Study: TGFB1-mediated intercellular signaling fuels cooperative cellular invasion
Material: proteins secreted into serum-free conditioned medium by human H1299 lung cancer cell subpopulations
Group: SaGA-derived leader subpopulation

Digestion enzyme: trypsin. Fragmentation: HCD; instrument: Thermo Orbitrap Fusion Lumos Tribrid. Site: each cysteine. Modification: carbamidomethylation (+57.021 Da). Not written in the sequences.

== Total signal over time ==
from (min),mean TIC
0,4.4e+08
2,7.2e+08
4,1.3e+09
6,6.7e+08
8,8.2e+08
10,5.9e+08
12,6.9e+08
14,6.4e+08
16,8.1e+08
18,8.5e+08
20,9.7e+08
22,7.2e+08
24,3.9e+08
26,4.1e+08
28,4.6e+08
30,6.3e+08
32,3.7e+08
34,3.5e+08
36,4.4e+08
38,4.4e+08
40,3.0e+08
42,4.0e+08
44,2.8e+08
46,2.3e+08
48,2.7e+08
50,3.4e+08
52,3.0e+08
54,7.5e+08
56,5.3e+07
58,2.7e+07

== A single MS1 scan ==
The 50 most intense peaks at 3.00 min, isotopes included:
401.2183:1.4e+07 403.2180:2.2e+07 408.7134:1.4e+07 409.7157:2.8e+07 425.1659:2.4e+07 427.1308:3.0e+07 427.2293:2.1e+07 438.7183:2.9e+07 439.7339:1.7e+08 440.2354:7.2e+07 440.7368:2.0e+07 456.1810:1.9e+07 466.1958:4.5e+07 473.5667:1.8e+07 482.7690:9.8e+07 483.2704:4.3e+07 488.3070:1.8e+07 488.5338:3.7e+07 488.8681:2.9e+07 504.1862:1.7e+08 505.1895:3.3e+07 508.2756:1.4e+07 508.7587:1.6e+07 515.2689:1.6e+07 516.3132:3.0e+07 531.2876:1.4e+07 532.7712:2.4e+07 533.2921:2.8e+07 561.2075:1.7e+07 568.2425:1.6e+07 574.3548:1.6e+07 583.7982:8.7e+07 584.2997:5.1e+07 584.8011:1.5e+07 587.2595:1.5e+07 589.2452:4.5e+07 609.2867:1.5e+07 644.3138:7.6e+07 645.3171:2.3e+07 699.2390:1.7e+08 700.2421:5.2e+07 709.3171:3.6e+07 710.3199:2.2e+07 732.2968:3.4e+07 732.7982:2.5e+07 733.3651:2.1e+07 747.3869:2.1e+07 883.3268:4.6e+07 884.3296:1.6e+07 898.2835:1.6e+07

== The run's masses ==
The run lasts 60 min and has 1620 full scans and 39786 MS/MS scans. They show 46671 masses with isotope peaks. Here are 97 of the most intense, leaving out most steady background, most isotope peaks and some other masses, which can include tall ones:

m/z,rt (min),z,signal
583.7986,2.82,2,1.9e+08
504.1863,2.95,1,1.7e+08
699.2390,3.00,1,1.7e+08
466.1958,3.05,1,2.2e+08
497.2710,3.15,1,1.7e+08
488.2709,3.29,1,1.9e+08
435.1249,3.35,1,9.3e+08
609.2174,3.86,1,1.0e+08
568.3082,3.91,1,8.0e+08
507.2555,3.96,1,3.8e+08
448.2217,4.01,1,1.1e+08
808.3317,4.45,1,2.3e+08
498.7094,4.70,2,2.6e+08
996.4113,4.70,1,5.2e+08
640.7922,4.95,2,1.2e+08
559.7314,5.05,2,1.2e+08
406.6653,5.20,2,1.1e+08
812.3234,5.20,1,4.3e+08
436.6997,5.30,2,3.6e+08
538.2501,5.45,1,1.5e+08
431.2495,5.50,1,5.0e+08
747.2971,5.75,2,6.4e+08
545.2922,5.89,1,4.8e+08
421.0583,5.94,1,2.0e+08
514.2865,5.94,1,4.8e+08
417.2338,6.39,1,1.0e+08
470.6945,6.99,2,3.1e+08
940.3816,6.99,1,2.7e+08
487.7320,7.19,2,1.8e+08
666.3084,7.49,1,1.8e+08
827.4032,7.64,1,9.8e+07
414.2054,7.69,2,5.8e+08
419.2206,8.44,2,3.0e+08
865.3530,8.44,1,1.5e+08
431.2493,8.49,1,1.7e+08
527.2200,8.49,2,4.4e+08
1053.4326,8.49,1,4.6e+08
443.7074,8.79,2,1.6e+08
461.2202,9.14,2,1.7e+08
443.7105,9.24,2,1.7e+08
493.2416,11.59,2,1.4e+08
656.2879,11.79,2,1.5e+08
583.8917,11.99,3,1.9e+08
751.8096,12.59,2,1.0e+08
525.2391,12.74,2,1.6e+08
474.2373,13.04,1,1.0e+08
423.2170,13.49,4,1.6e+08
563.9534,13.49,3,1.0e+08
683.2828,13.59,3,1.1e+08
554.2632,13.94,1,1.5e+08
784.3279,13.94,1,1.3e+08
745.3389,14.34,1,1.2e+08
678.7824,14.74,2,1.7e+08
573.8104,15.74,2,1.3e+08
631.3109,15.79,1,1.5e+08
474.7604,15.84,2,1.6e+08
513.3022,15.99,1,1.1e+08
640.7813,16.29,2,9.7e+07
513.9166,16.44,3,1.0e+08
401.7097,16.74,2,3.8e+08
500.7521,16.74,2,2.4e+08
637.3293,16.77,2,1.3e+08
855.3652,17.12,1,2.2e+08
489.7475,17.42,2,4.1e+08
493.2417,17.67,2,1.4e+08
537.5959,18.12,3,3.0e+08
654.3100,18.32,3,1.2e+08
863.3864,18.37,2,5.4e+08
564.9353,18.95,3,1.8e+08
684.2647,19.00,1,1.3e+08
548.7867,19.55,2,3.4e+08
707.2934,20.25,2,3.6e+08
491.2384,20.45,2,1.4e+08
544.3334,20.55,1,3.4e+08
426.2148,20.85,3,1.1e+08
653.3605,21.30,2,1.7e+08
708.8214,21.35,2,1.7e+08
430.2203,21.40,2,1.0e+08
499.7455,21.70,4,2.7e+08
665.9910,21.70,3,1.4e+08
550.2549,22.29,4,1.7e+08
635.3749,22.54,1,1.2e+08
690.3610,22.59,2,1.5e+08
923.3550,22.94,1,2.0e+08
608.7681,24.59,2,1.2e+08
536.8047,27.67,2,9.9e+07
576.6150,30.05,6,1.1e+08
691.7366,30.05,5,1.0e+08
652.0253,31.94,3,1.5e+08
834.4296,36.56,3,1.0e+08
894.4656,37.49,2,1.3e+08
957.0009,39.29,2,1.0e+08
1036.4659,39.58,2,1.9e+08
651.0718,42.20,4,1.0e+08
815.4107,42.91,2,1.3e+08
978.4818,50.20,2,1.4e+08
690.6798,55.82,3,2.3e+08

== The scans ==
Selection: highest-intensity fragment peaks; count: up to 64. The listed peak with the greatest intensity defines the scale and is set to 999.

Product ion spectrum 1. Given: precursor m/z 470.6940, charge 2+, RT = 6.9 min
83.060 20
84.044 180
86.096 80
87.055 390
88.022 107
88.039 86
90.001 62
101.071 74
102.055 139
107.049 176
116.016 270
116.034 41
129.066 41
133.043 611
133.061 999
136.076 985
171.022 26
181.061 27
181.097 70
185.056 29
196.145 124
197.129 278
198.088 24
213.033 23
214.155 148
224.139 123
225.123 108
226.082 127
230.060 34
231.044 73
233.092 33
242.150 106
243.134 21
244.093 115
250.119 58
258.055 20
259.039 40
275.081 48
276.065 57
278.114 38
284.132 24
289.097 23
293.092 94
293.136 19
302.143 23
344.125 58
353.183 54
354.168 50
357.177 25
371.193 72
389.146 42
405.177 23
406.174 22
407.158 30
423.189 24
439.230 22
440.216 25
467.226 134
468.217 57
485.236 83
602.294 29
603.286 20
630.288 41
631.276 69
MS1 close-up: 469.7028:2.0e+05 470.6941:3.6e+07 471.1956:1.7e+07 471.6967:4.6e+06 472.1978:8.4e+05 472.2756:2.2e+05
Fragment matches:
| m/z | ion |
|---|---|
| 133.061 | y1 |
| 293.092 | y2 |
| 242.150 | b2 |
| 371.193 | b3 |
| 485.236 | b4 |
| 116.034 | y1-NH3 |
| 275.081 | y2-H2O |
| 276.065 | y2-NH3 |
| 224.139 | b2-H2O |
| 225.123 | b2-NH3 |
| 353.183 | b3-H2O |
| 354.168 | b3-NH3 |
| 467.226 | b4-H2O |
| 630.288 | b5-H2O |
| 631.276 | b5-NH3 |
| 101.071 | a1 |
| 214.155 | a2 |
| 226.082 | internal EN-H2O |
| 243.134 | internal LE |
| 244.093 | internal EN |
| 250.119 | internal NY-CO |
| 278.114 | internal NY |
| 357.177 | internal LEN |
| 389.146 | internal ENY-H2O |
| 407.158 | internal ENY |
| 84.044 | immonium E-H2O |
| 86.096 | immonium L/I |
| 87.055 | immonium N |
| 102.055 | immonium E |
| 133.043 | immonium C(cam) |
| 136.076 | immonium Y |
Rank 1: QLENYCN - 99%
From: Insulin (INS, P01308)

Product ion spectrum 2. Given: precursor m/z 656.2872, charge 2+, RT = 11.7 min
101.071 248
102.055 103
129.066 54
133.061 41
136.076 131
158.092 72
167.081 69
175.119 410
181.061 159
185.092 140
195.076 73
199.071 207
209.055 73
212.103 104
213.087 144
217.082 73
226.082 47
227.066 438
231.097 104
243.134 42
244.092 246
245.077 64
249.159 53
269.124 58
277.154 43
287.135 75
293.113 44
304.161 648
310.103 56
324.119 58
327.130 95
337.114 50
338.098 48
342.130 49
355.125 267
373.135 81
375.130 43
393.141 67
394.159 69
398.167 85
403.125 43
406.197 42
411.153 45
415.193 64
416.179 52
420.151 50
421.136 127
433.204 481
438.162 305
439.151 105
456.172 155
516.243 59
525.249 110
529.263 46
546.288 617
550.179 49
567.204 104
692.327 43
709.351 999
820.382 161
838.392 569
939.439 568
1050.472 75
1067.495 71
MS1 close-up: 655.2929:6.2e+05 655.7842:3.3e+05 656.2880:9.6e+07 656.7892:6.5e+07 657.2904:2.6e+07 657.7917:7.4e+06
Fragment matches:
| m/z | ion |
|---|---|
| 175.119 | y1 |
| 304.161 | y2 |
| 433.204 | y3 |
| 546.288 | y4 |
| 709.351 | y5 |
| 838.392 | y6 |
| 939.439 | y7 |
| 1067.495 | y8 |
| 245.077 | b2 |
| 373.135 | b3 |
| 158.092 | y1-NH3 |
| 287.135 | y2-NH3 |
| 415.193 | y3-H2O |
| 416.179 | y3-NH3 |
| 529.263 | y4-NH3 |
| 692.327 | y5-NH3 |
| 820.382 | y6-H2O |
| 1050.472 | y8-NH3 |
| 525.249 | y8-H2O(2+) |
| 227.066 | b2-H2O |
| 355.125 | b3-H2O |
| 456.172 | b4-H2O |
| 102.055 | a1 |
| 217.082 | a2 |
| 213.087 | internal TE-H2O |
| 231.097 | internal TE |
| 243.134 | internal LE |
| 244.092 | internal DQ |
| 249.159 | internal YL-CO |
| 277.154 | internal YL |
| 293.113 | internal EY |
| 394.159 | internal TEY |
| 406.197 | internal EYL |
| 101.071 | immonium Q |
| 136.076 | immonium Y |
Rank 1: EDQTEYLEER - 99%
From: Heat shock protein HSP 90-beta (HSP90AB1, P08238) (or a close relative)

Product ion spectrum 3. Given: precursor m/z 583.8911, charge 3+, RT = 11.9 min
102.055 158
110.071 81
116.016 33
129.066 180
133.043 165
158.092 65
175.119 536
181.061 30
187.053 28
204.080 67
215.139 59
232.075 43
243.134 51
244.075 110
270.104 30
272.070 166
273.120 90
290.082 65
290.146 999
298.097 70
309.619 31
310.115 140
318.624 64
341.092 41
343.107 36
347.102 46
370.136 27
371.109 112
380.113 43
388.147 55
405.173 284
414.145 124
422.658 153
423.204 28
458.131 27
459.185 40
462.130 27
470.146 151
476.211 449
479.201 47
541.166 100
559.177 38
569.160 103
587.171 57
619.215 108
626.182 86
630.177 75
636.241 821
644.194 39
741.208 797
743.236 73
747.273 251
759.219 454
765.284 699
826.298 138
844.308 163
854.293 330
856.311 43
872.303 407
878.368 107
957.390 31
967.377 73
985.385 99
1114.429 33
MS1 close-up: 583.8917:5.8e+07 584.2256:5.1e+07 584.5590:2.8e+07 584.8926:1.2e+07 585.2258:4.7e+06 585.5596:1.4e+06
Fragment matches:
| m/z | ion |
|---|---|
| 175.119 | y1 |
| 290.146 | y2 |
| 405.173 | y3 |
| 476.211 | y4 |
| 636.241 | y5 |
| 318.624 | y5(2+) |
| 765.284 | y6 |
| 878.368 | y7 |
| 290.082 | b2 |
| 587.171 | b4 |
| 644.194 | b5 |
| 759.219 | b6 |
| 380.113 | b6(2+) |
| 872.303 | b7 |
| 985.385 | b8 |
| 1114.429 | b9 |
| 158.092 | y1-NH3 |
| 273.120 | y2-NH3 |
| 388.147 | y3-NH3 |
| 459.185 | y4-NH3 |
| 619.215 | y5-NH3 |
| 309.619 | y5-H2O(2+) |
| 310.115 | y5-NH3(2+) |
| 747.273 | y6-H2O |
| 272.070 | b2-H2O |
| 569.160 | b4-H2O |
| 626.182 | b5-H2O |
| 741.208 | b6-H2O |
| 371.109 | b6-H2O(2+) |
| 854.293 | b7-H2O |
| 967.377 | b8-H2O |
| 102.055 | a1 |
| 559.177 | a4 |
| 844.308 | a7 |
| 957.390 | a8 |
| 204.080 | internal CA-CO |
| 215.139 | internal LE-CO |
| 232.075 | internal CA |
| 243.134 | internal LE |
| 270.104 | internal CH-CO |
| 298.097 | internal CH |
| 347.102 | internal CAD |
| 458.131 | internal CCH |
| 462.130 | internal CADD |
| 470.146 | internal CHGD |
| 110.071 | immonium H |
| 133.043 | immonium C(cam) |
Rank 1: ECCHGDLLECADDR - 99%
From: Albumin (ALB, P02769, Bos taurus), a common contaminant

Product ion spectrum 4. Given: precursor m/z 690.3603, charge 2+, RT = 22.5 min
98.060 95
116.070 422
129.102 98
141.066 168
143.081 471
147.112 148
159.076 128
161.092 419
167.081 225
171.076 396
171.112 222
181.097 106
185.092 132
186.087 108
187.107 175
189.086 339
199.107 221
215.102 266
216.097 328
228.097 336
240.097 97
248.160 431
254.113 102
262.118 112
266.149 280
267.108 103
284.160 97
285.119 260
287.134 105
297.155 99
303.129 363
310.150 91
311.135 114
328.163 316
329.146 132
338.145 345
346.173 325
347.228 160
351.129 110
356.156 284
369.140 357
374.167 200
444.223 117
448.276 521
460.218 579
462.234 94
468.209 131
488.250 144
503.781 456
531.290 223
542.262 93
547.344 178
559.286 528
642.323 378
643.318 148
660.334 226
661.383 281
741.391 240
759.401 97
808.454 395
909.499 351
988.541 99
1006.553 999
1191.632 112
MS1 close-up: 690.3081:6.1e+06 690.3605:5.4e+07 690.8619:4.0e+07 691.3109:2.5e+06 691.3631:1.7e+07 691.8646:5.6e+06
Fragment matches:
| m/z | ion |
|---|---|
| 147.112 | y1 |
| 248.160 | y2 |
| 347.228 | y3 |
| 448.276 | y4 |
| 547.344 | y5 |
| 661.383 | y6 |
| 808.454 | y7 |
| 909.499 | y8 |
| 1006.553 | y9 |
| 503.781 | y9(2+) |
| 1191.632 | y12 |
| 189.086 | b2 |
| 303.129 | b4 |
| 374.167 | b5 |
| 129.102 | y1-H2O |
| 988.541 | y9-H2O |
| 171.076 | b2-H2O |
| 228.097 | b3-H2O |
| 285.119 | b4-H2O |
| 356.156 | b5-H2O |
| 161.092 | a2 |
| 346.173 | a5 |
| 141.066 | internal TG-H2O |
| 159.076 | internal TG |
| 171.112 | internal PT-CO |
| 181.097 | internal PT-H2O |
| 186.087 | internal GGA |
| 199.107 | internal PT |
| 216.097 | internal TGG |
| 262.118 | internal FN |
| 287.134 | internal TGGA |
| 460.218 | internal PTFN |
| 462.234 | internal TFNV |
| 559.286 | internal PTFNV |
| 660.334 | internal PTFNVT |
Rank 1: STGGAPTFNVTVTK - 99%
From: Profilin-1 (PFN1, P07737)

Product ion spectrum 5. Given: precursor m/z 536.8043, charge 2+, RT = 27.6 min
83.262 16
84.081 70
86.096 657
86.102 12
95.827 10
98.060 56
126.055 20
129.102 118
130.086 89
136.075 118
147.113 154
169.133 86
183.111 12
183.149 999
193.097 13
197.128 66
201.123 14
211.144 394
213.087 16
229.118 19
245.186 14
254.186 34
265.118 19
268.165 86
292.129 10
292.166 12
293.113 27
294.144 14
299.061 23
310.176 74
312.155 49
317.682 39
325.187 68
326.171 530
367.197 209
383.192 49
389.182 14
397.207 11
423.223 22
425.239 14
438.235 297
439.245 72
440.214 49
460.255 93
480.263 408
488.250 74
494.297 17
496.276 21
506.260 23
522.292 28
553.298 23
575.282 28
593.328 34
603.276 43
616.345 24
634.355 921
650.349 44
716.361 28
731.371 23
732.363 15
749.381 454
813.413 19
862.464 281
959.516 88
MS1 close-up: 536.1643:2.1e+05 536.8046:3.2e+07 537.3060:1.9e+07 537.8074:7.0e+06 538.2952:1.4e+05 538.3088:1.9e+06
Fragment matches:
| m/z | ion |
|---|---|
| 147.113 | y1 |
| 310.176 | y2 |
| 367.197 | y3 |
| 438.235 | y4 |
| 634.355 | y6 |
| 317.682 | y6(2+) |
| 749.381 | y7 |
| 862.464 | y8 |
| 959.516 | y9 |
| 480.263 | y9(2+) |
| 211.144 | b2 |
| 129.102 | y1-H2O |
| 130.086 | y1-NH3 |
| 292.166 | y2-H2O |
| 731.371 | y7-H2O |
| 423.223 | y8-NH3(2+) |
| 183.149 | a2 |
| 169.133 | internal PV-CO |
| 197.128 | internal PV |
| 201.123 | internal LD-CO |
| 213.087 | internal DP |
| 229.118 | internal LD |
| 268.165 | internal PVA |
| 292.129 | internal AGY |
| 312.155 | internal DPV |
| 325.187 | internal PVAG |
| 326.171 | internal PLD |
| 383.192 | internal DPVA |
| 425.239 | internal LDPV |
| 488.250 | internal PVAGY |
| 522.292 | internal PLDPV |
| 593.328 | internal PLDPVA |
| 84.081 | immonium K-NH3 |
| 86.096 | immonium L/I |
| 136.075 | immonium Y |
Rank 1: IPLDPVAGYK - 99%
From: Alpha-2-HS-glycoprotein (AHSG, P12763, Bos taurus), a common contaminant

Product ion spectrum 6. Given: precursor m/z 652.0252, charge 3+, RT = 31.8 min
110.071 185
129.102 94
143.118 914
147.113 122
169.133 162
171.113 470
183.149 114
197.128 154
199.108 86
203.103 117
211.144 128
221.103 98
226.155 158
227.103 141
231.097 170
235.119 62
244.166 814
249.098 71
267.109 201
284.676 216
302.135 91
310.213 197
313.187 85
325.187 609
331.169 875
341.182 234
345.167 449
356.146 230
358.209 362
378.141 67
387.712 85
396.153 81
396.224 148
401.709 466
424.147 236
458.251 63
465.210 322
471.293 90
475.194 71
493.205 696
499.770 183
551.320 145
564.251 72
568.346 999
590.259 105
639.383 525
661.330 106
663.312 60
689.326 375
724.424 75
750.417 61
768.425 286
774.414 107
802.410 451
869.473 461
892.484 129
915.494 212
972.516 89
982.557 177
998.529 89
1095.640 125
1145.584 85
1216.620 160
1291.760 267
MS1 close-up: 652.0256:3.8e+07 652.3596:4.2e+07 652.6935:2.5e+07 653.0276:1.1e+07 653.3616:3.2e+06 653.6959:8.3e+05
Fragment matches:
| m/z | ion |
|---|---|
| 147.113 | y1 |
| 244.166 | y2 |
| 358.209 | y3 |
| 471.293 | y4 |
| 568.346 | y5 |
| 284.676 | y5(2+) |
| 639.383 | y6 |
| 768.425 | y7 |
| 869.473 | y8 |
| 982.557 | y9 |
| 1095.640 | y10 |
| 1291.760 | y12 |
| 892.484 | y16(2+) |
| 171.113 | b2 |
| 663.312 | b6 |
| 972.516 | b9 |
| 129.102 | y1-H2O |
| 226.155 | y2-H2O |
| 341.182 | y3-NH3 |
| 551.320 | y5-NH3 |
| 750.417 | y7-H2O |
| 143.118 | a2 |
| 169.133 | internal PV-CO |
| 183.149 | internal PL-CO |
| 197.128 | internal PV |
| 199.108 | internal PE-CO |
| 203.103 | internal TE-CO |
| 211.144 | internal PL |
| 227.103 | internal PE |
| 231.097 | internal TE |
| 235.119 | internal HP |
| 249.098 | internal EH-H2O |
| 267.109 | internal EH |
| 302.135 | internal TEA |
| 310.213 | internal PVL |
| 325.187 | internal PLN |
| 356.146 | internal PEE |
| 378.141 | internal EEH-H2O |
| 396.153 | internal EEH |
| 396.224 | internal APLN |
| 493.205 | internal PEEH |
| 590.259 | internal PEEHP |
| 689.326 | internal PEEHPV |
| 110.071 | immonium H |
Rank 1: VAPEEHPVLLTEAPLNPK - 99%
From: Actin, cytoplasmic 2 (ACTG1, P63261) (or a close relative)

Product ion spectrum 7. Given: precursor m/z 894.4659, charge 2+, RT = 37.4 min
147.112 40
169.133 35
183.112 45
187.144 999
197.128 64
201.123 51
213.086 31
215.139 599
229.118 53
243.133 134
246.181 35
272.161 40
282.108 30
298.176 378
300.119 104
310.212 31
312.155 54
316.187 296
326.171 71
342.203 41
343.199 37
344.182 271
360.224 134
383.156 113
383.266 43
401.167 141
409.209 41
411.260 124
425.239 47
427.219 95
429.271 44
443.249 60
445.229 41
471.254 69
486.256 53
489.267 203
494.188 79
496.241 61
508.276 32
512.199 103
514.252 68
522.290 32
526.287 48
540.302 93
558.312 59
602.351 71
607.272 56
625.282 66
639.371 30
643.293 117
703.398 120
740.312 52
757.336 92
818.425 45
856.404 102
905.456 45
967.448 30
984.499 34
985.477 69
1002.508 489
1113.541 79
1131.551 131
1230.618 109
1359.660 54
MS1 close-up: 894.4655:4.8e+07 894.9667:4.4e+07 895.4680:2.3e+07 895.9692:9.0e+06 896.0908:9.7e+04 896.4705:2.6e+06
Fragment matches:
| m/z | ion |
|---|---|
| 147.112 | y1 |
| 246.181 | y2 |
| 360.224 | y3 |
| 489.267 | y4 |
| 602.351 | y5 |
| 703.398 | y6 |
| 818.425 | y7 |
| 905.456 | y8 |
| 1002.508 | y9 |
| 1131.551 | y10 |
| 1230.618 | y11 |
| 1359.660 | y12 |
| 215.139 | b2 |
| 316.187 | b3 |
| 429.271 | b4 |
| 558.312 | b5 |
| 343.199 | y3-NH3 |
| 471.254 | y4-H2O |
| 984.499 | y9-H2O |
| 985.477 | y9-NH3 |
| 1113.541 | y10-H2O |
| 197.128 | b2-H2O |
| 298.176 | b3-H2O |
| 411.260 | b4-H2O |
| 540.302 | b5-H2O |
| 639.371 | b6-H2O |
| 187.144 | a2 |
| 201.123 | internal EV-CO |
| 229.118 | internal EV |
| 243.133 | internal LE |
| 282.108 | internal PSD-H2O |
| 300.119 | internal PSD |
| 326.171 | internal VEP |
| 342.203 | internal LEV |
| 344.182 | internal TLE |
| 401.167 | internal PSDT |
| 443.249 | internal TLEV |
| 514.252 | internal PSDTI |
| 643.293 | internal PSDTIE |
Rank 1: TITLEVEPSDTIENVK - 99%
From: Ubiquitin-ribosomal protein eS31 fusion protein (RPS27A, P62979) (or a close relative)

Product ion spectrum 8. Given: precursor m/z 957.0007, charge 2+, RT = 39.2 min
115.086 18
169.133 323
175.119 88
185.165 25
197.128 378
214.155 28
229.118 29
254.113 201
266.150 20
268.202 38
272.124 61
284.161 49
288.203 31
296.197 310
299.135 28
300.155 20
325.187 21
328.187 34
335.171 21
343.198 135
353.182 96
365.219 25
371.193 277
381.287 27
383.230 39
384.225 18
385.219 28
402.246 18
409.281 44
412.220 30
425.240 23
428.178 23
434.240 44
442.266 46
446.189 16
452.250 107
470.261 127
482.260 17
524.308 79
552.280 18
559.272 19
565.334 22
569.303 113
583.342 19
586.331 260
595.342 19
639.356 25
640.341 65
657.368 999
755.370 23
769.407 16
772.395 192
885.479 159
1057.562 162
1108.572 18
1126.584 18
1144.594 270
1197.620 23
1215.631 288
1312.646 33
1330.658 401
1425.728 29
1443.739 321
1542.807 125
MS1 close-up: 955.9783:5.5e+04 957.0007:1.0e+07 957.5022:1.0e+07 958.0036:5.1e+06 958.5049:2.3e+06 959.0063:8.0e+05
Fragment matches:
| m/z | ion |
|---|---|
| 175.119 | y1 |
| 288.203 | y2 |
| 402.246 | y3 |
| 586.331 | y5 |
| 657.368 | y6 |
| 772.395 | y7 |
| 885.479 | y8 |
| 1057.562 | y10 |
| 1144.594 | y11 |
| 1215.631 | y12 |
| 1330.658 | y13 |
| 1443.739 | y14 |
| 1542.807 | y15 |
| 272.124 | b3 |
| 371.193 | b4 |
| 470.261 | b5 |
| 583.342 | b6 |
| 769.407 | b8 |
| 385.219 | y3-NH3 |
| 569.303 | y5-NH3 |
| 639.356 | y6-H2O |
| 640.341 | y6-NH3 |
| 755.370 | y7-NH3 |
| 1126.584 | y11-H2O |
| 1197.620 | y12-H2O |
| 1312.646 | y13-H2O |
| 1425.728 | y14-H2O |
| 254.113 | b3-H2O |
| 353.182 | b4-H2O |
| 452.250 | b5-H2O |
| 565.334 | b6-H2O |
| 343.198 | a4 |
| 442.266 | a5 |
| 169.133 | internal PV-CO |
| 197.128 | internal PV |
| 229.118 | internal ID |
| 266.150 | internal SPV-H2O |
| 284.161 | internal SPV |
| 296.197 | internal PVV |
| 299.135 | internal PSN |
| 300.155 | internal IDA |
| 328.187 | internal VID |
| 383.230 | internal SPVV |
| 409.281 | internal PVVI |
| 412.220 | internal PSNL |
| 524.308 | internal PVVID |
| 595.342 | internal PVVIDA |
Rank 1: SSPVVIDASTAIDAPSNLR - 99%
From: Fibronectin (FN1, P02751)

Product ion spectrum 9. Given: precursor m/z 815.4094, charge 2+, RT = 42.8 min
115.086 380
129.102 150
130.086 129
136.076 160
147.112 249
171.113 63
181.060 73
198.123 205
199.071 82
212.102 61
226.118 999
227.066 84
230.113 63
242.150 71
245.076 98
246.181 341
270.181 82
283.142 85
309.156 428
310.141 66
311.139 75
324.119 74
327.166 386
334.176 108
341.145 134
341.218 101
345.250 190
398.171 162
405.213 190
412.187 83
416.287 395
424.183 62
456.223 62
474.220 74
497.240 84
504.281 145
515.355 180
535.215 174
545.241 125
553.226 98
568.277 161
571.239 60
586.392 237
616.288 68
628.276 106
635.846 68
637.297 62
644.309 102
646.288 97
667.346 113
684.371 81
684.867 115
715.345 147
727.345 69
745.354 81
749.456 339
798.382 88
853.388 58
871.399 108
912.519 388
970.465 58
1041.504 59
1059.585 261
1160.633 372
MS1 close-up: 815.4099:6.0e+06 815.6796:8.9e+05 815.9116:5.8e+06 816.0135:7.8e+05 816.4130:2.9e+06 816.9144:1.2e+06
Fragment matches:
| m/z | ion |
|---|---|
| 147.112 | y1 |
| 246.181 | y2 |
| 345.250 | y3 |
| 416.287 | y4 |
| 515.355 | y5 |
| 586.392 | y6 |
| 749.456 | y7 |
| 912.519 | y8 |
| 1059.585 | y9 |
| 1160.633 | y10 |
| 245.076 | b2 |
| 571.239 | b5 |
| 129.102 | y1-H2O |
| 130.086 | y1-NH3 |
| 635.846 | y11-H2O(2+) |
| 684.371 | y12-H2O(2+) |
| 684.867 | y12-NH3(2+) |
| 227.066 | b2-H2O |
| 324.119 | b3-H2O |
| 553.226 | b5-H2O |
| 242.150 | internal AVA |
| 270.181 | internal VAV |
| 309.156 | internal PQT-H2O |
| 327.166 | internal PQT |
| 334.176 | internal YAV |
| 341.145 | internal DPQ |
| 341.218 | internal AVAV |
| 398.171 | internal YYA |
| 405.213 | internal YAVA |
| 412.187 | internal TFY |
| 497.240 | internal YYAV |
| 545.241 | internal FYYA |
| 637.297 | internal PQTFY |
| 136.076 | immonium Y |
Rank 1: EDPQTFYYAVAVVK - 99%
From: Serotransferrin (TF, P02787)

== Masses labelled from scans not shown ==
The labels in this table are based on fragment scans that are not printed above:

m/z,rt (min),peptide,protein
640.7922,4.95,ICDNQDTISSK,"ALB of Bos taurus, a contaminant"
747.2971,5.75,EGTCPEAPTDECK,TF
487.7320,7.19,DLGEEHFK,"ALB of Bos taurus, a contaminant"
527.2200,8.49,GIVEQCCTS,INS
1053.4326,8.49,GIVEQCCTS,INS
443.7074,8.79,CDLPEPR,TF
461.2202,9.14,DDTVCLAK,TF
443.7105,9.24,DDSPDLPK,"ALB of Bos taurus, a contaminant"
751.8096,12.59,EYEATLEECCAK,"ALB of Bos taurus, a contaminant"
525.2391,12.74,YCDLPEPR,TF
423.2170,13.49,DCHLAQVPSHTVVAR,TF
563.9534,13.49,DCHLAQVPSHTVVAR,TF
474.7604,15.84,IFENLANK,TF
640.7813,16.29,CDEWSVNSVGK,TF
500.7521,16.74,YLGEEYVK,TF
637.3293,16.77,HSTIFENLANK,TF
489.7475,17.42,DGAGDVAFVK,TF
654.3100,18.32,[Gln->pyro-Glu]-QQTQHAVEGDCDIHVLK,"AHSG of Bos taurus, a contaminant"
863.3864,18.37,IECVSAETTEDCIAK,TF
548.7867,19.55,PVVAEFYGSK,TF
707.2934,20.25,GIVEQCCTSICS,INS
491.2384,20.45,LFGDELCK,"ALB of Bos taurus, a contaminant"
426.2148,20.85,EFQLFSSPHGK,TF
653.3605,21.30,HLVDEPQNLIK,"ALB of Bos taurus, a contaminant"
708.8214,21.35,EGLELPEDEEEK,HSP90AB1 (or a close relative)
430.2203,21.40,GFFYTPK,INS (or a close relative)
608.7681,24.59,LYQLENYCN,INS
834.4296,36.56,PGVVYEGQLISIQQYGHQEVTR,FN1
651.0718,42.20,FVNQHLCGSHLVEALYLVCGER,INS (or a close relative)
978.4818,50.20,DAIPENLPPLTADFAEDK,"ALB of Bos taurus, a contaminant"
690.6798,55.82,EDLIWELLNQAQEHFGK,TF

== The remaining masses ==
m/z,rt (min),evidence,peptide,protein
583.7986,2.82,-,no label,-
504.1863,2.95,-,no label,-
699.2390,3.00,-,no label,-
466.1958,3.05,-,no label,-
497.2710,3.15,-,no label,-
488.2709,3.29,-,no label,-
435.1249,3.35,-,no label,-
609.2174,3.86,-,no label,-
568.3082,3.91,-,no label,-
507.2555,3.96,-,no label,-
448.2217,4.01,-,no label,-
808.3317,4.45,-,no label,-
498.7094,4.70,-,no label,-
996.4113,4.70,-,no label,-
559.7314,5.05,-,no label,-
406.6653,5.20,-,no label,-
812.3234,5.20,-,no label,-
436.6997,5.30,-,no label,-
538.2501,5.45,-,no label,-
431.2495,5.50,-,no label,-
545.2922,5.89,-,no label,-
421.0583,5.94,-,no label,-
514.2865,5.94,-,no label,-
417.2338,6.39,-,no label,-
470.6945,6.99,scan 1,QLENYCN,INS
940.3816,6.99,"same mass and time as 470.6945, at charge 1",QLENYCN,INS
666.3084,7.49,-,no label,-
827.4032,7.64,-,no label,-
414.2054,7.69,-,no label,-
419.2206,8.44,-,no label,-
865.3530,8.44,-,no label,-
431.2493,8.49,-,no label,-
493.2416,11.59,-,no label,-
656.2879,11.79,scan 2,EDQTEYLEER,HSP90AB1 (or a close relative)
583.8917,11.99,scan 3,ECCHGDLLECADDR,"ALB of Bos taurus, a contaminant"
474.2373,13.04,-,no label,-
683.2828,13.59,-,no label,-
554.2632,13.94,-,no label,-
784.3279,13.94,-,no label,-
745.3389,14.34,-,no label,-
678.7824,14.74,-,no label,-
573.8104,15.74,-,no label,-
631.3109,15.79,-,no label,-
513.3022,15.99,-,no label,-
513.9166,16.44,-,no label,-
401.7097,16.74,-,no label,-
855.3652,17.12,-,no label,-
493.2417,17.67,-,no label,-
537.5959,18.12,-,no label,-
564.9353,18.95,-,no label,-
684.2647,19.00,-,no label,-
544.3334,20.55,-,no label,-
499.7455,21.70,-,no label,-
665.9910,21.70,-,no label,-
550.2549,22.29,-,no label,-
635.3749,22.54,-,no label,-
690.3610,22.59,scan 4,STGGAPTFNVTVTK,PFN1
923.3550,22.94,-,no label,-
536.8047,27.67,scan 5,IPLDPVAGYK,"AHSG of Bos taurus, a contaminant"
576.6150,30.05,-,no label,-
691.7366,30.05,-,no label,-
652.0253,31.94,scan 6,VAPEEHPVLLTEAPLNPK,ACTG1 (or a close relative)
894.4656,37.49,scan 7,TITLEVEPSDTIENVK,RPS27A (or a close relative)
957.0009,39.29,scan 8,SSPVVIDASTAIDAPSNLR,FN1
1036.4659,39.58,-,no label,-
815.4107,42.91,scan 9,EDPQTFYYAVAVVK,TF

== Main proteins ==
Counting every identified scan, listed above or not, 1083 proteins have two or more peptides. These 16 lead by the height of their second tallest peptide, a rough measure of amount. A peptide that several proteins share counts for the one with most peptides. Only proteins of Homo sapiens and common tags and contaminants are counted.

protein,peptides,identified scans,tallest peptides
"Serotransferrin (TF, P02787)",193,326,6.4e+08 5.4e+08 4.1e+08
"Insulin (INS, P01308)",29,72,4.4e+08 3.6e+08 3.1e+08
"Albumin (ALB, P02769, Bos taurus), a common contaminant",135,194,1.9e+08 1.8e+08 1.7e+08
"Heat shock protein HSP 90-beta (HSP90AB1, P08238)",96,134,1.7e+08 1.5e+08 9.0e+07
"Actin, cytoplasmic 2 (ACTG1, P63261)",76,135,1.5e+08 1.2e+08 9.0e+07
"Fibronectin (FN1, P02751)",324,527,1.0e+08 1.0e+08 9.7e+07
"Alpha-2-HS-glycoprotein (AHSG, P12763, Bos taurus), a common contaminant",55,83,1.2e+08 9.9e+07 8.4e+07
"Peptidyl-prolyl cis-trans isomerase A (PPIA, P62937)",22,26,6.4e+07 6.1e+07 2.4e+07
"Neurosecretory protein VGF (VGF, O15240)",64,93,6.9e+07 5.9e+07 3.0e+07
"Profilin-1 (PFN1, P07737)",28,42,1.5e+08 5.4e+07 5.2e+07
"Ubiquitin-ribosomal protein eS31 fusion protein (RPS27A, P62979) (or a close relative)",12,18,1.3e+08 5.4e+07 5.3e+07
"Glyceraldehyde-3-phosphate dehydrogenase (GAPDH, P04406)",68,121,4.4e+07 4.1e+07 2.7e+07
"Ubiquitin carboxyl-terminal hydrolase isozyme L1 (UCHL1, P09936)",36,48,1.4e+08 3.8e+07 2.5e+07
"Elongation factor 1-alpha 1 (EEF1A1, P68104) (or a close relative)",44,66,3.9e+07 3.7e+07 3.4e+07
"Heat shock protein HSP 90-alpha (HSP90AA1, P07900)",48,72,8.1e+07 3.5e+07 2.6e+07
"Protease 1 (P15636, Achromobacter lyticus), a common contaminant",28,48,3.7e+07 3.4e+07 2.7e+07

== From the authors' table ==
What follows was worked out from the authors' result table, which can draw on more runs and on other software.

Proteins in conditioned medium of human H1299 lung cancer leader-subpopulation cells (1 to 235 of 1645)

Leader cells are the subpopulation of the H1299 non-small cell lung cancer line found at the front of collectively invading cell groups. They were isolated from the parental population by image-guided photoconversion (SaGA). Adherent cells were rinsed and kept for 48 h in a serum-free defined medium containing insulin, transferrin, selenium, hydrocortisone and other supplements. The medium was then cleared of detached cells and apoptotic bodies and concentrated for proteomics.

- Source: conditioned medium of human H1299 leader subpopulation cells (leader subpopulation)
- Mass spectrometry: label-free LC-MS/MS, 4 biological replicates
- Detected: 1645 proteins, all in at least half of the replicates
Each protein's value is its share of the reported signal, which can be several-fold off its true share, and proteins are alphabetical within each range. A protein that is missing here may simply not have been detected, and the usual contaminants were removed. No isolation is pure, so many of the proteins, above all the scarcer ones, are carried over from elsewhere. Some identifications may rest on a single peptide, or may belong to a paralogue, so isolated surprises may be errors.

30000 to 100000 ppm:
- ACTB – Actin, cytoplasmic 1 [P60709] | known location: cytoplasm and cytoskeleton

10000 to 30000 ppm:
- FN1 – Fibronectin [P02751] | known location: secreted and extracellular space
- GAPDH – Glyceraldehyde-3-phosphate dehydrogenase [P04406] | known location: cytoplasm and cytosol
- HSP90AA1 – Heat shock protein HSP 90-alpha [P07900] | known location: nucleus and cytoplasm
- HSP90AB1 – Heat shock protein HSP 90-beta [P08238] | known location: cytoplasm and melanosome
- PFN1 – Profilin-1 [P07737] | known location: cytoplasm and cytoskeleton
- PPIA – Peptidyl-prolyl cis-trans isomerase A [P62937] | known location: cytoplasm and secreted
- RPS27A/UBA52/UBB/… – Ubiquitin-ribosomal protein eS31 fusion protein [P62979] | known location: cytoplasm and nucleus

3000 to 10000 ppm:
- ACSL5 – Long-chain-fatty-acid--CoA ligase 5 [Q9ULC5] | known location: mitochondrion and endoplasmic reticulum
- ACTA1/ACTC1/ACTG2/… – Actin, alpha skeletal muscle [P68133] | known location: cytoplasm and cytoskeleton
- ALDOA – Fructose-bisphosphate aldolase A [P04075] | known location: cytoplasm and myofibril
- CALM3/CALM2/CALM1 – Calmodulin-3 [P0DP25] | known location: cytoplasm and cytoskeleton
- CCN2 – CCN family member 2 [P29279] | known location: secreted and extracellular space
- CFL1 – Cofilin-1 [P23528] | known location: nucleus and cytoplasm
- CLU – Clusterin [P10909] | known location: secreted and cytoplasm
- EEF1A1/EEF1A1P5 – Elongation factor 1-alpha 1 [P68104] | known location: cytoplasm and nucleus
- EEF2 – Elongation factor 2 [P13639] | known location: cytoplasm and nucleus
- EMILIN1 – EMILIN-1 [Q9Y6C2] | known location: secreted and extracellular space
- ENO1 – Alpha-enolase [P06733] | known location: cytoplasm and cell membrane
- FAM3C – Protein FAM3C [Q92520] | known location: secreted and cytoplasmic vesicle
- GARS1 – Glycine--tRNA ligase [P41250] | known location: cytoplasm and cell projection
- HSPA1B/HSPA1A – Heat shock 70 kDa protein 1B [P0DMV9] | known location: cytoplasm and cytoskeleton
- HSPA6/HSPA7 – Heat shock 70 kDa protein 6 [P17066]
- HSPA8 – Heat shock cognate 71 kDa protein [P11142] | known location: cytoplasm and melanosome
- IGF2 – Insulin-like growth factor 2 [P01344] | known location: secreted
- LDHB – L-lactate dehydrogenase B chain [P07195] | known location: cytoplasm and mitochondrion
- LGALS1 – Galectin-1 [P09382] | known location: secreted and extracellular space
- MT2A/MT1M/MT1E/… – Metallothionein-2 [P02795]
- NME2 – Nucleoside diphosphate kinase B [P22392] | known location: cytoplasm and cell projection
- NPM1 – Nucleophosmin [P06748] | known location: nucleus and nucleolus
- PGK1 – Phosphoglycerate kinase 1 [P00558] | known location: cytoplasm and cytosol
- PKM – Pyruvate kinase PKM [P14618] | known location: cytoplasm and nucleus
- SDC4 – Syndecan-4 [P31431] | known location: membrane and secreted
- SOD1 – Superoxide dismutase [Cu-Zn] [P00441] | known location: cytoplasm and nucleus
- STC1 – Stanniocalcin-1 [P52823] | known location: secreted
- TIMP1 – Metalloproteinase inhibitor 1 [P01033] | known location: secreted
- TIMP2 – Metalloproteinase inhibitor 2 [P16035] | known location: secreted
- TMSB10 – Thymosin beta-10 [P63313] | known location: cytoplasm and cytoskeleton
- TUBA1A/TUBA3D/TUBA3C/… – Tubulin alpha-1A chain [Q71U36] | known location: cytoplasm and cytoskeleton
- TUBB – Tubulin beta chain [P07437] | known location: cytoplasm and cytoskeleton
- TUBB4B/TUBB4A – Tubulin beta-4B chain [P68371] | known location: cytoplasm and cytoskeleton
- TXN – Thioredoxin [P10599] | known location: nucleus and cytoplasm
- UCHL1 – Ubiquitin carboxyl-terminal hydrolase isozyme L1 [P09936] | known location: cytoplasm and endoplasmic reticulum
- VGF – Neurosecretory protein VGF [O15240] | known location: secreted and cytoplasmic vesicle
- VIM – Vimentin [P08670] | known location: cytoplasm and cytoskeleton
- YWHAE – 14-3-3 protein epsilon [P62258] | known location: nucleus and cytoplasm
- YWHAZ – 14-3-3 protein zeta/delta [P63104] | known location: cytoplasm and melanosome

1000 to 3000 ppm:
- ACTG1 – Actin, cytoplasmic 2 [P63261] | known location: cytoplasm and cytoskeleton
- ACTN1 – Alpha-actinin-1 [P12814] | known location: cytoplasm and cytoskeleton
- ACTN4 – Alpha-actinin-4 [O43707] | known location: nucleus and cytoplasm
- AHCY – Adenosylhomocysteinase [P23526] | known location: cytoplasm and melanosome
- ALDOC – Fructose-bisphosphate aldolase C [P09972]
- ANGPTL4 – Angiopoietin-related protein 4 [Q9BY76] | known location: secreted and extracellular space
- ANP32A – Acidic leucine-rich nuclear phosphoprotein 32 family member A [P39687] | known location: nucleus and cytoplasm
- ANXA2/ANXA2P2 – Annexin A2 [P07355] | known location: secreted and extracellular space
- APLP2 – Amyloid beta precursor like protein 2 [Q06481] | known location: cell membrane and nucleus
- APP – Amyloid-beta precursor protein [P05067] | known location: cell membrane and membrane
- ARHGDIA – Rho GDP-dissociation inhibitor 1 [P52565] | known location: cytoplasm
- BOLA2 – BolA-like protein 2 [Q9H3K6] | known location: cytoplasm and nucleus
- CALR – Calreticulin [P27797] | known location: endoplasmic reticulum and cytoplasm
- CAP1 – Adenylyl cyclase-associated protein 1 [Q01518] | known location: cell membrane
- CCDC158 – Coiled-coil domain-containing protein 158 [Q5M9N0]
- CCN1 – CCN family member 1 [O00622] | known location: secreted
- CD44 – CD44 antigen [P16070] | known location: cell membrane and cell projection
- CD9 – CD9 antigen [P21926] | known location: cell membrane and membrane
- CDC37 – Hsp90 co-chaperone Cdc37 [Q16543] | known location: cytoplasm
- CLEC11A – C-type lectin domain family 11 member A [Q9Y240] | known location: cytoplasm and secreted
- CLIC1 – Chloride intracellular channel protein 1 [O00299] | known location: nucleus and cytoplasm
- CLSTN1 – Calsyntenin-1 [O94985] | known location: postsynaptic cell membrane and endoplasmic reticulum
- CNTNAP3/CNTNAP3B – Contactin-associated protein-like 3 [Q9BZ76] | known location: cell membrane and secreted
- COL18A1 – Collagen alpha-1(XVIII) chain [P39060] | known location: secreted and extracellular space
- COTL1 – Coactosin-like protein [Q14019] | known location: cytoplasm and cytoskeleton
- CST3 – Cystatin-C [P01034] | known location: secreted
- CXCL2/CXCL3 – C-X-C motif chemokine 2 [P19875] | known location: secreted
- DAG1 – Dystroglycan 1 [Q14118] | known location: secreted and extracellular space
- DBI – Acyl-CoA-binding protein [P07108] | known location: endoplasmic reticulum and Golgi
- EEF1B2 – Elongation factor 1-beta [P24534]
- EEF1D – Elongation factor 1-delta [P29692] | known location: nucleus
- EEF1G – Elongation factor 1-gamma [P26641]
- EIF5A/EIF5AL1 – Eukaryotic translation initiation factor 5A-1 [P63241] | known location: cytoplasm and nucleus
- EZR – Ezrin [P15311] | known location: apical cell membrane and cell projection
- FABP5 – Fatty acid-binding protein 5 [Q01469] | known location: cytoplasm and nucleus
- FKBP1A – Peptidyl-prolyl cis-trans isomerase FKBP1A [P62942] | known location: cytoplasm and cytosol
- GOLM1 – Golgi membrane protein 1 [Q8NBJ4] | known location: Golgi
- GPC1 – Glypican-1 [P35052] | known location: cell membrane and endosome
- GSN – Gelsolin [P06396] | known location: cytoplasm and cytoskeleton
- GSTP1 – Glutathione S-transferase P [P09211] | known location: cytoplasm and mitochondrion
- H1-2 – Histone H1.2 [P16403] | known location: nucleus and chromosome
- H1-5 – Histone H1.5 [P16401] | known location: nucleus and chromosome
- H2BC11/H2BC17/H2BC3/… – Histone H2B type 1-J [P06899] | known location: nucleus and chromosome
- H3C15/H3-4/H3-3A/… – Histone H3.2 [Q71DI3] | known location: nucleus and chromosome
- H4C1 – Histone H4 [P62805] | known location: nucleus and chromosome
- HMGA1 – High mobility group protein HMG-I/HMG-Y [P17096] | known location: nucleus and chromosome
- HNRNPA1L2/HNRNPA1 – Heterogeneous nuclear ribonucleoprotein A1-like 2 [Q32P51] | known location: nucleus and cytoplasm
- HNRNPA2B1 – Heterogeneous nuclear ribonucleoproteins A2/B1 [P22626] | known location: nucleus and nucleoplasm
- HNRNPK – Heterogeneous nuclear ribonucleoprotein K [P61978] | known location: cytoplasm and nucleus
- HSPA5 – Endoplasmic reticulum chaperone BiP [P11021] | known location: endoplasmic reticulum and melanosome
- HSPB1 – Heat shock protein beta-1 [P04792] | known location: cytoplasm and nucleus
- LDHA – L-lactate dehydrogenase A chain [P00338] | known location: cytoplasm
- LMNA – Prelamin-A/C [P02545] | known location: nucleus and nucleoplasm
- MRRF – Ribosome-recycling factor, mitochondrial [Q96E11] | known location: mitochondrion
- MYH9 – Myosin-9 [P35579] | known location: cytoplasm and cytoskeleton
- NAP1L1 – Nucleosome assembly protein 1-like 1 [P55209] | known location: nucleus and melanosome
- NCL – Nucleolin [P19338] | known location: nucleus and nucleolus
- NME1 – Nucleoside diphosphate kinase A [P15531] | known location: cytoplasm and nucleus
- NUCB1 – Nucleobindin-1 [Q02818] | known location: Golgi and cytoplasm
- PAICS – Bifunctional phosphoribosylaminoimidazole carboxylase/phosphoribosylaminoimidazole succinocarboxamide synthetase [P22234]
- PARK7 – Parkinson disease protein 7 [Q99497] | known location: cell membrane and cytoplasm
- PEBP1 – Phosphatidylethanolamine-binding protein 1 [P30086] | known location: cytoplasm
- PFKM – ATP-dependent 6-phosphofructokinase, muscle type [P08237] | known location: cytoplasm
- PGAM1 – Phosphoglycerate mutase 1 [P18669]
- PLAU – Urokinase-type plasminogen activator [P00749] | known location: secreted
- PLAUR – Urokinase plasminogen activator surface receptor [Q03405] | known location: cell membrane and cell projection
- PPIB – Peptidyl-prolyl cis-trans isomerase B [P23284] | known location: virion and endoplasmic reticulum
- PRDX1 – Peroxiredoxin-1 [Q06830] | known location: cytoplasm and melanosome
- PRDX6 – Peroxiredoxin-6 [P30041] | known location: cytoplasm and lysosome
- PSAP – Prosaposin [P07602] | known location: lysosome and secreted
- PSMA5 – Proteasome subunit alpha type-5 [P28066] | known location: cytoplasm and nucleus
- PTGES3 – Prostaglandin E synthase 3 [Q15185] | known location: cytoplasm
- PTMA – Prothymosin alpha [P06454] | known location: nucleus
- PTMS – Parathymosin [P20962]
- RAB11FIP1 – Rab11 family-interacting protein 1 [Q6WKZ4] | known location: recycling endosome and cytoplasmic vesicle
- RPL10A – Large ribosomal subunit protein uL1 [P62906] | known location: cytoplasm
- RPL12 – Large ribosomal subunit protein uL11 [P30050] | known location: cytoplasm
- RPLP1 – Large ribosomal subunit protein P1 [P05386]
- RPLP2 – Large ribosomal subunit protein P2 [P05387]
- RPS28 – Small ribosomal subunit protein eS28 [P62857] | known location: cytoplasm and cytosol
- RPS3 – Small ribosomal subunit protein uS3 [P23396] | known location: cytoplasm and nucleus
- RSL1D1 – Ribosomal L1 domain-containing protein 1 [O76021] | known location: nucleus and nucleolus
- SCG2 – Secretogranin-2 [P13521] | known location: secreted
- SET/SETSIP – Protein SET [Q01105] | known location: cytoplasm and cytosol
- SPTBN1 – Spectrin beta chain, non-erythrocytic 1 [Q01082] | known location: cytoplasm and cytoskeleton
- SYNGAP1 – Ras/Rap GTPase-activating protein SynGAP [Q96PV0]
- THBS1 – Thrombospondin-1 [P07996] | known location: secreted and cell surface
- TMSB4X – Thymosin beta-4 [P62328] | known location: cytoplasm and cytoskeleton
- TPM3 – Tropomyosin alpha-3 chain [P06753] | known location: cytoplasm and cytoskeleton
- TPM4 – Tropomyosin alpha-4 chain [P67936] | known location: cytoplasm and cytoskeleton
- TPT1 – Translationally-controlled tumor protein [P13693] | known location: cytoplasm
- TRAF3IP1 – TRAF3-interacting protein 1 [Q8TDR0] | known location: cytoplasm and cytoskeleton
- TXNDC17 – Thioredoxin domain-containing protein 17 [Q9BRA2] | known location: cytoplasm
- UBE2V1 – Ubiquitin-conjugating enzyme E2 variant 1 [Q13404] | known location: nucleus
- USP5 – Ubiquitin carboxyl-terminal hydrolase 5 [P45974] | known location: cytoplasm and stress granule
- VCP – Transitional endoplasmic reticulum ATPase [P55072] | known location: cytoplasm and cytosol
- WDR1 – WD repeat-containing protein 1 [O75083] | known location: cytoplasm and cytoskeleton
- YBX1 – Y-box-binding protein 1 [P67809] | known location: cytoplasm and nucleus
- YWHAB – 14-3-3 protein beta/alpha [P31946] | known location: cytoplasm and melanosome
- YWHAG – 14-3-3 protein gamma [P61981] | known location: cytoplasm and cytosol
- YWHAQ – 14-3-3 protein theta [P27348] | known location: cytoplasm

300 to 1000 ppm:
- AHNAK – Neuroblast differentiation-associated protein AHNAK [Q09666] | known location: nucleus
- AHSA1 – Activator of 90 kDa heat shock protein ATPase homolog 1 [O95433] | known location: cytoplasm and cytosol
- AKAP12 – A-kinase anchor protein 12 [Q02952] | known location: cytoplasm and cell cortex
- ATOX1 – Copper transport protein ATOX1 [O00244]
- B2M – Beta-2-microglobulin [P61769] | known location: secreted and cell surface
- BASP1 – Brain acid soluble protein 1 [P80723] | known location: cell membrane and cell projection
- BSG – Basigin [P35613] | known location: melanosome and cell membrane
- CACYBP – Calcyclin-binding protein [Q9HB71] | known location: nucleus and cytoplasm
- CAPZA1 – F-actin-capping protein subunit alpha-1 [P52907] | known location: cytoplasm and cytoskeleton
- CCT3 – T-complex protein 1 subunit gamma [P49368] | known location: cytoplasm
- CCT5 – T-complex protein 1 subunit epsilon [P48643] | known location: cytoplasm and cytoskeleton
- CCT8 – T-complex protein 1 subunit theta [P50990] | known location: cytoplasm and cytoskeleton
- CKB – Creatine kinase B-type [P12277] | known location: cytoplasm and cytosol
- CLTC – Clathrin heavy chain 1 [Q00610] | known location: cytoplasmic vesicle membrane and membrane
- CSTB – Cystatin-B [P04080] | known location: cytoplasm and nucleus
- DES – Desmin [P17661] | known location: cytoplasm and myofibril
- DKK1 – Dickkopf-related protein 1 [O94907] | known location: secreted
- DPYSL2 – Dihydropyrimidinase-related protein 2 [Q16555] | known location: cytoplasm and cytosol
- EGF – Pro-epidermal growth factor [P01133] | known location: membrane
- ERH – Enhancer of rudimentary homolog [P84090] | known location: nucleus
- FASN – Fatty acid synthase [P49327] | known location: cytoplasm and melanosome
- FDPS – Farnesyl pyrophosphate synthase [P14324] | known location: cytoplasm
- FKBP4 – Peptidyl-prolyl cis-trans isomerase FKBP4 [Q02790] | known location: cytoplasm and cytosol
- GAGE2D/GAGE13/GAGE2A/… – G antigen 2D [Q9UEU5]
- GAGE5/GAGE6 – G antigen 5 [Q13069]
- GDI2 – Rab GDP dissociation inhibitor beta [P50395] | known location: cytoplasm and membrane
- GPI – Glucose-6-phosphate isomerase [P06744] | known location: cytoplasm and secreted
- H2AC14/H2AC12/H2AJ/… – Histone H2A type 1-J [Q99878] | known location: nucleus and chromosome
- HLA-C – HLA class I histocompatibility antigen, C alpha chain [P10321] | known location: cell membrane and endoplasmic reticulum
- HMGA2 – High mobility group protein HMGI-C [P52926] | known location: nucleus
- HNRNPC – Heterogeneous nuclear ribonucleoproteins C1/C2 [P07910] | known location: nucleus
- HNRNPD – Heterogeneous nuclear ribonucleoprotein D0 [Q14103] | known location: nucleus and cytoplasm
- HNRNPH1 – Heterogeneous nuclear ribonucleoprotein H [P31943] | known location: nucleus and nucleoplasm
- HNRNPM – Heterogeneous nuclear ribonucleoprotein M [P52272] | known location: nucleus and nucleolus
- HNRNPU – Heterogeneous nuclear ribonucleoprotein U [Q00839] | known location: nucleus and chromosome
- HSP90B1 – Endoplasmin [P14625] | known location: endoplasmic reticulum and sarcoplasmic reticulum lumen
- HSPA4 – Heat shock 70 kDa protein 4 [P34932] | known location: cytoplasm
- HSPD1 – 60 kDa heat shock protein, mitochondrial [P10809] | known location: mitochondrion
- ISG15 – Ubiquitin-like protein ISG15 [P05161] | known location: cytoplasm and secreted
- KIF3B – Kinesin-like protein KIF3B [O15066] | known location: cytoplasm and cytoskeleton
- LOXL2 – Lysyl oxidase homolog 2 [Q9Y4K0] | known location: secreted and extracellular space
- MDH1 – Malate dehydrogenase, cytoplasmic [P40925] | known location: cytoplasm and cytosol
- MDH2 – Malate dehydrogenase, mitochondrial [P40926] | known location: mitochondrion
- MICAL1 – [F-actin]-monooxygenase MICAL1 [Q8TDZ2] | known location: cytoplasm and cytoskeleton
- MYL12A/MYL12B – Myosin regulatory light chain 12A [P19105]
- MYL6 – Myosin light polypeptide 6 [P60660]
- NEDD8 – Ubiquitin-like protein NEDD8 [Q15843] | known location: nucleus
- NPC2 – NPC intracellular cholesterol transporter 2 [P61916] | known location: secreted and endoplasmic reticulum
- NUDC – Nuclear migration protein nudC [Q9Y266] | known location: cytoplasm and cytoskeleton
- PA2G4 – Proliferation-associated protein 2G4 [Q9UQ80] | known location: cytoplasm and nucleus
- PAPOLA – Poly(A) polymerase alpha [P51003] | known location: cytoplasm and nucleus
- PFN3 – Profilin-3 [P60673] | known location: cytoplasm and cytoskeleton
- PLOD1 – Procollagen-lysine,2-oxoglutarate 5-dioxygenase 1 [Q02809] | known location: rough endoplasmic reticulum membrane
- PLTP – Phospholipid transfer protein [P55058] | known location: secreted and nucleus
- PRNP – Major prion protein [P04156] | known location: cell membrane and Golgi
- PSMA1 – Proteasome subunit alpha type-1 [P25786] | known location: cytoplasm and nucleus
- PSMA7 – Proteasome subunit alpha type-7 [O14818] | known location: cytoplasm and nucleus
- QSOX1 – Sulfhydryl oxidase 1 [O00391] | known location: Golgi and secreted
- RAN – GTP-binding nuclear protein Ran [P62826] | known location: nucleus and cytoplasm
- RANBP1 – Ran-specific GTPase-activating protein [P43487]
- RPL17 – Large ribosomal subunit protein uL22 [P18621] | known location: cytoplasm
- RPL4 – Large ribosomal subunit protein uL4 [P36578] | known location: cytoplasm
- RPL7 – Large ribosomal subunit protein uL30 [P18124] | known location: cytoplasm
- RPLP0/RPLP0P6 – Large ribosomal subunit protein uL10 [P05388] | known location: nucleus and cytoplasm
- RPS12 – Small ribosomal subunit protein eS12 [P25398] | known location: cytoplasm and nucleus
- RPS14 – Small ribosomal subunit protein uS11 [P62263] | known location: cytoplasm and nucleus
- RTN4 – Reticulon-4 [Q9NQC3] | known location: endoplasmic reticulum and cell membrane
- S100A11 – Protein S100-A11 [P31949] | known location: cytoplasm and nucleus
- SDF4 – 45 kDa calcium-binding protein [Q9BRK5] | known location: Golgi and cytoplasm
- SEMA3C – Semaphorin-3C [Q99985] | known location: secreted
- SERBP1 – SERPINE1 mRNA-binding protein 1 [Q8NC51] | known location: cytoplasm and nucleus
- SFN – 14-3-3 protein sigma [P31947] | known location: cytoplasm and nucleus
- SRPX – Sushi repeat-containing protein SRPX [P78539] | known location: cell surface
- STIP1 – Stress-induced-phosphoprotein 1 [P31948] | known location: cytoplasm and nucleus
- STMN1 – Stathmin [P16949] | known location: cytoplasm and cytoskeleton
- SUMO4 – Small ubiquitin-related modifier 4 [Q6EEV6]
- SYNCRIP – Heterogeneous nuclear ribonucleoprotein Q [O60506] | known location: cytoplasm and microsome
- TAGLN2 – Transgelin-2 [P37802]
- TBCA – Tubulin-specific chaperone A [O75347] | known location: cytoplasm and cytoskeleton
- TGM2 – Protein-glutamine gamma-glutamyltransferase 2 [P21980] | known location: cytoplasm and cytosol
- TPD52L2 – Tumor protein D54 [O43399]
- TPI1 – Triosephosphate isomerase [P60174] | known location: cytoplasm
- TUBA1C – Tubulin alpha-1C chain [Q9BQE3] | known location: cytoplasm and cytoskeleton
- TUBB8 – Tubulin beta-8 chain [Q3ZCM7] | known location: cytoplasm and cytoskeleton
- UTS2 – Urotensin-2 [O95399] | known location: secreted
- VARS1 – Valine--tRNA ligase [P26640]
- VCL – Vinculin [P18206] | known location: cell membrane and cell junction

Fibronectin is among the most abundant proteins, together with secreted factors such as stanniocalcin-1, IGF2, VGF and TIMP1. Much of the top of the list is cytoplasmic (actins, profilin, glycolytic enzymes, heat shock proteins), which in conditioned medium likely reflects release from cells rather than active secretion.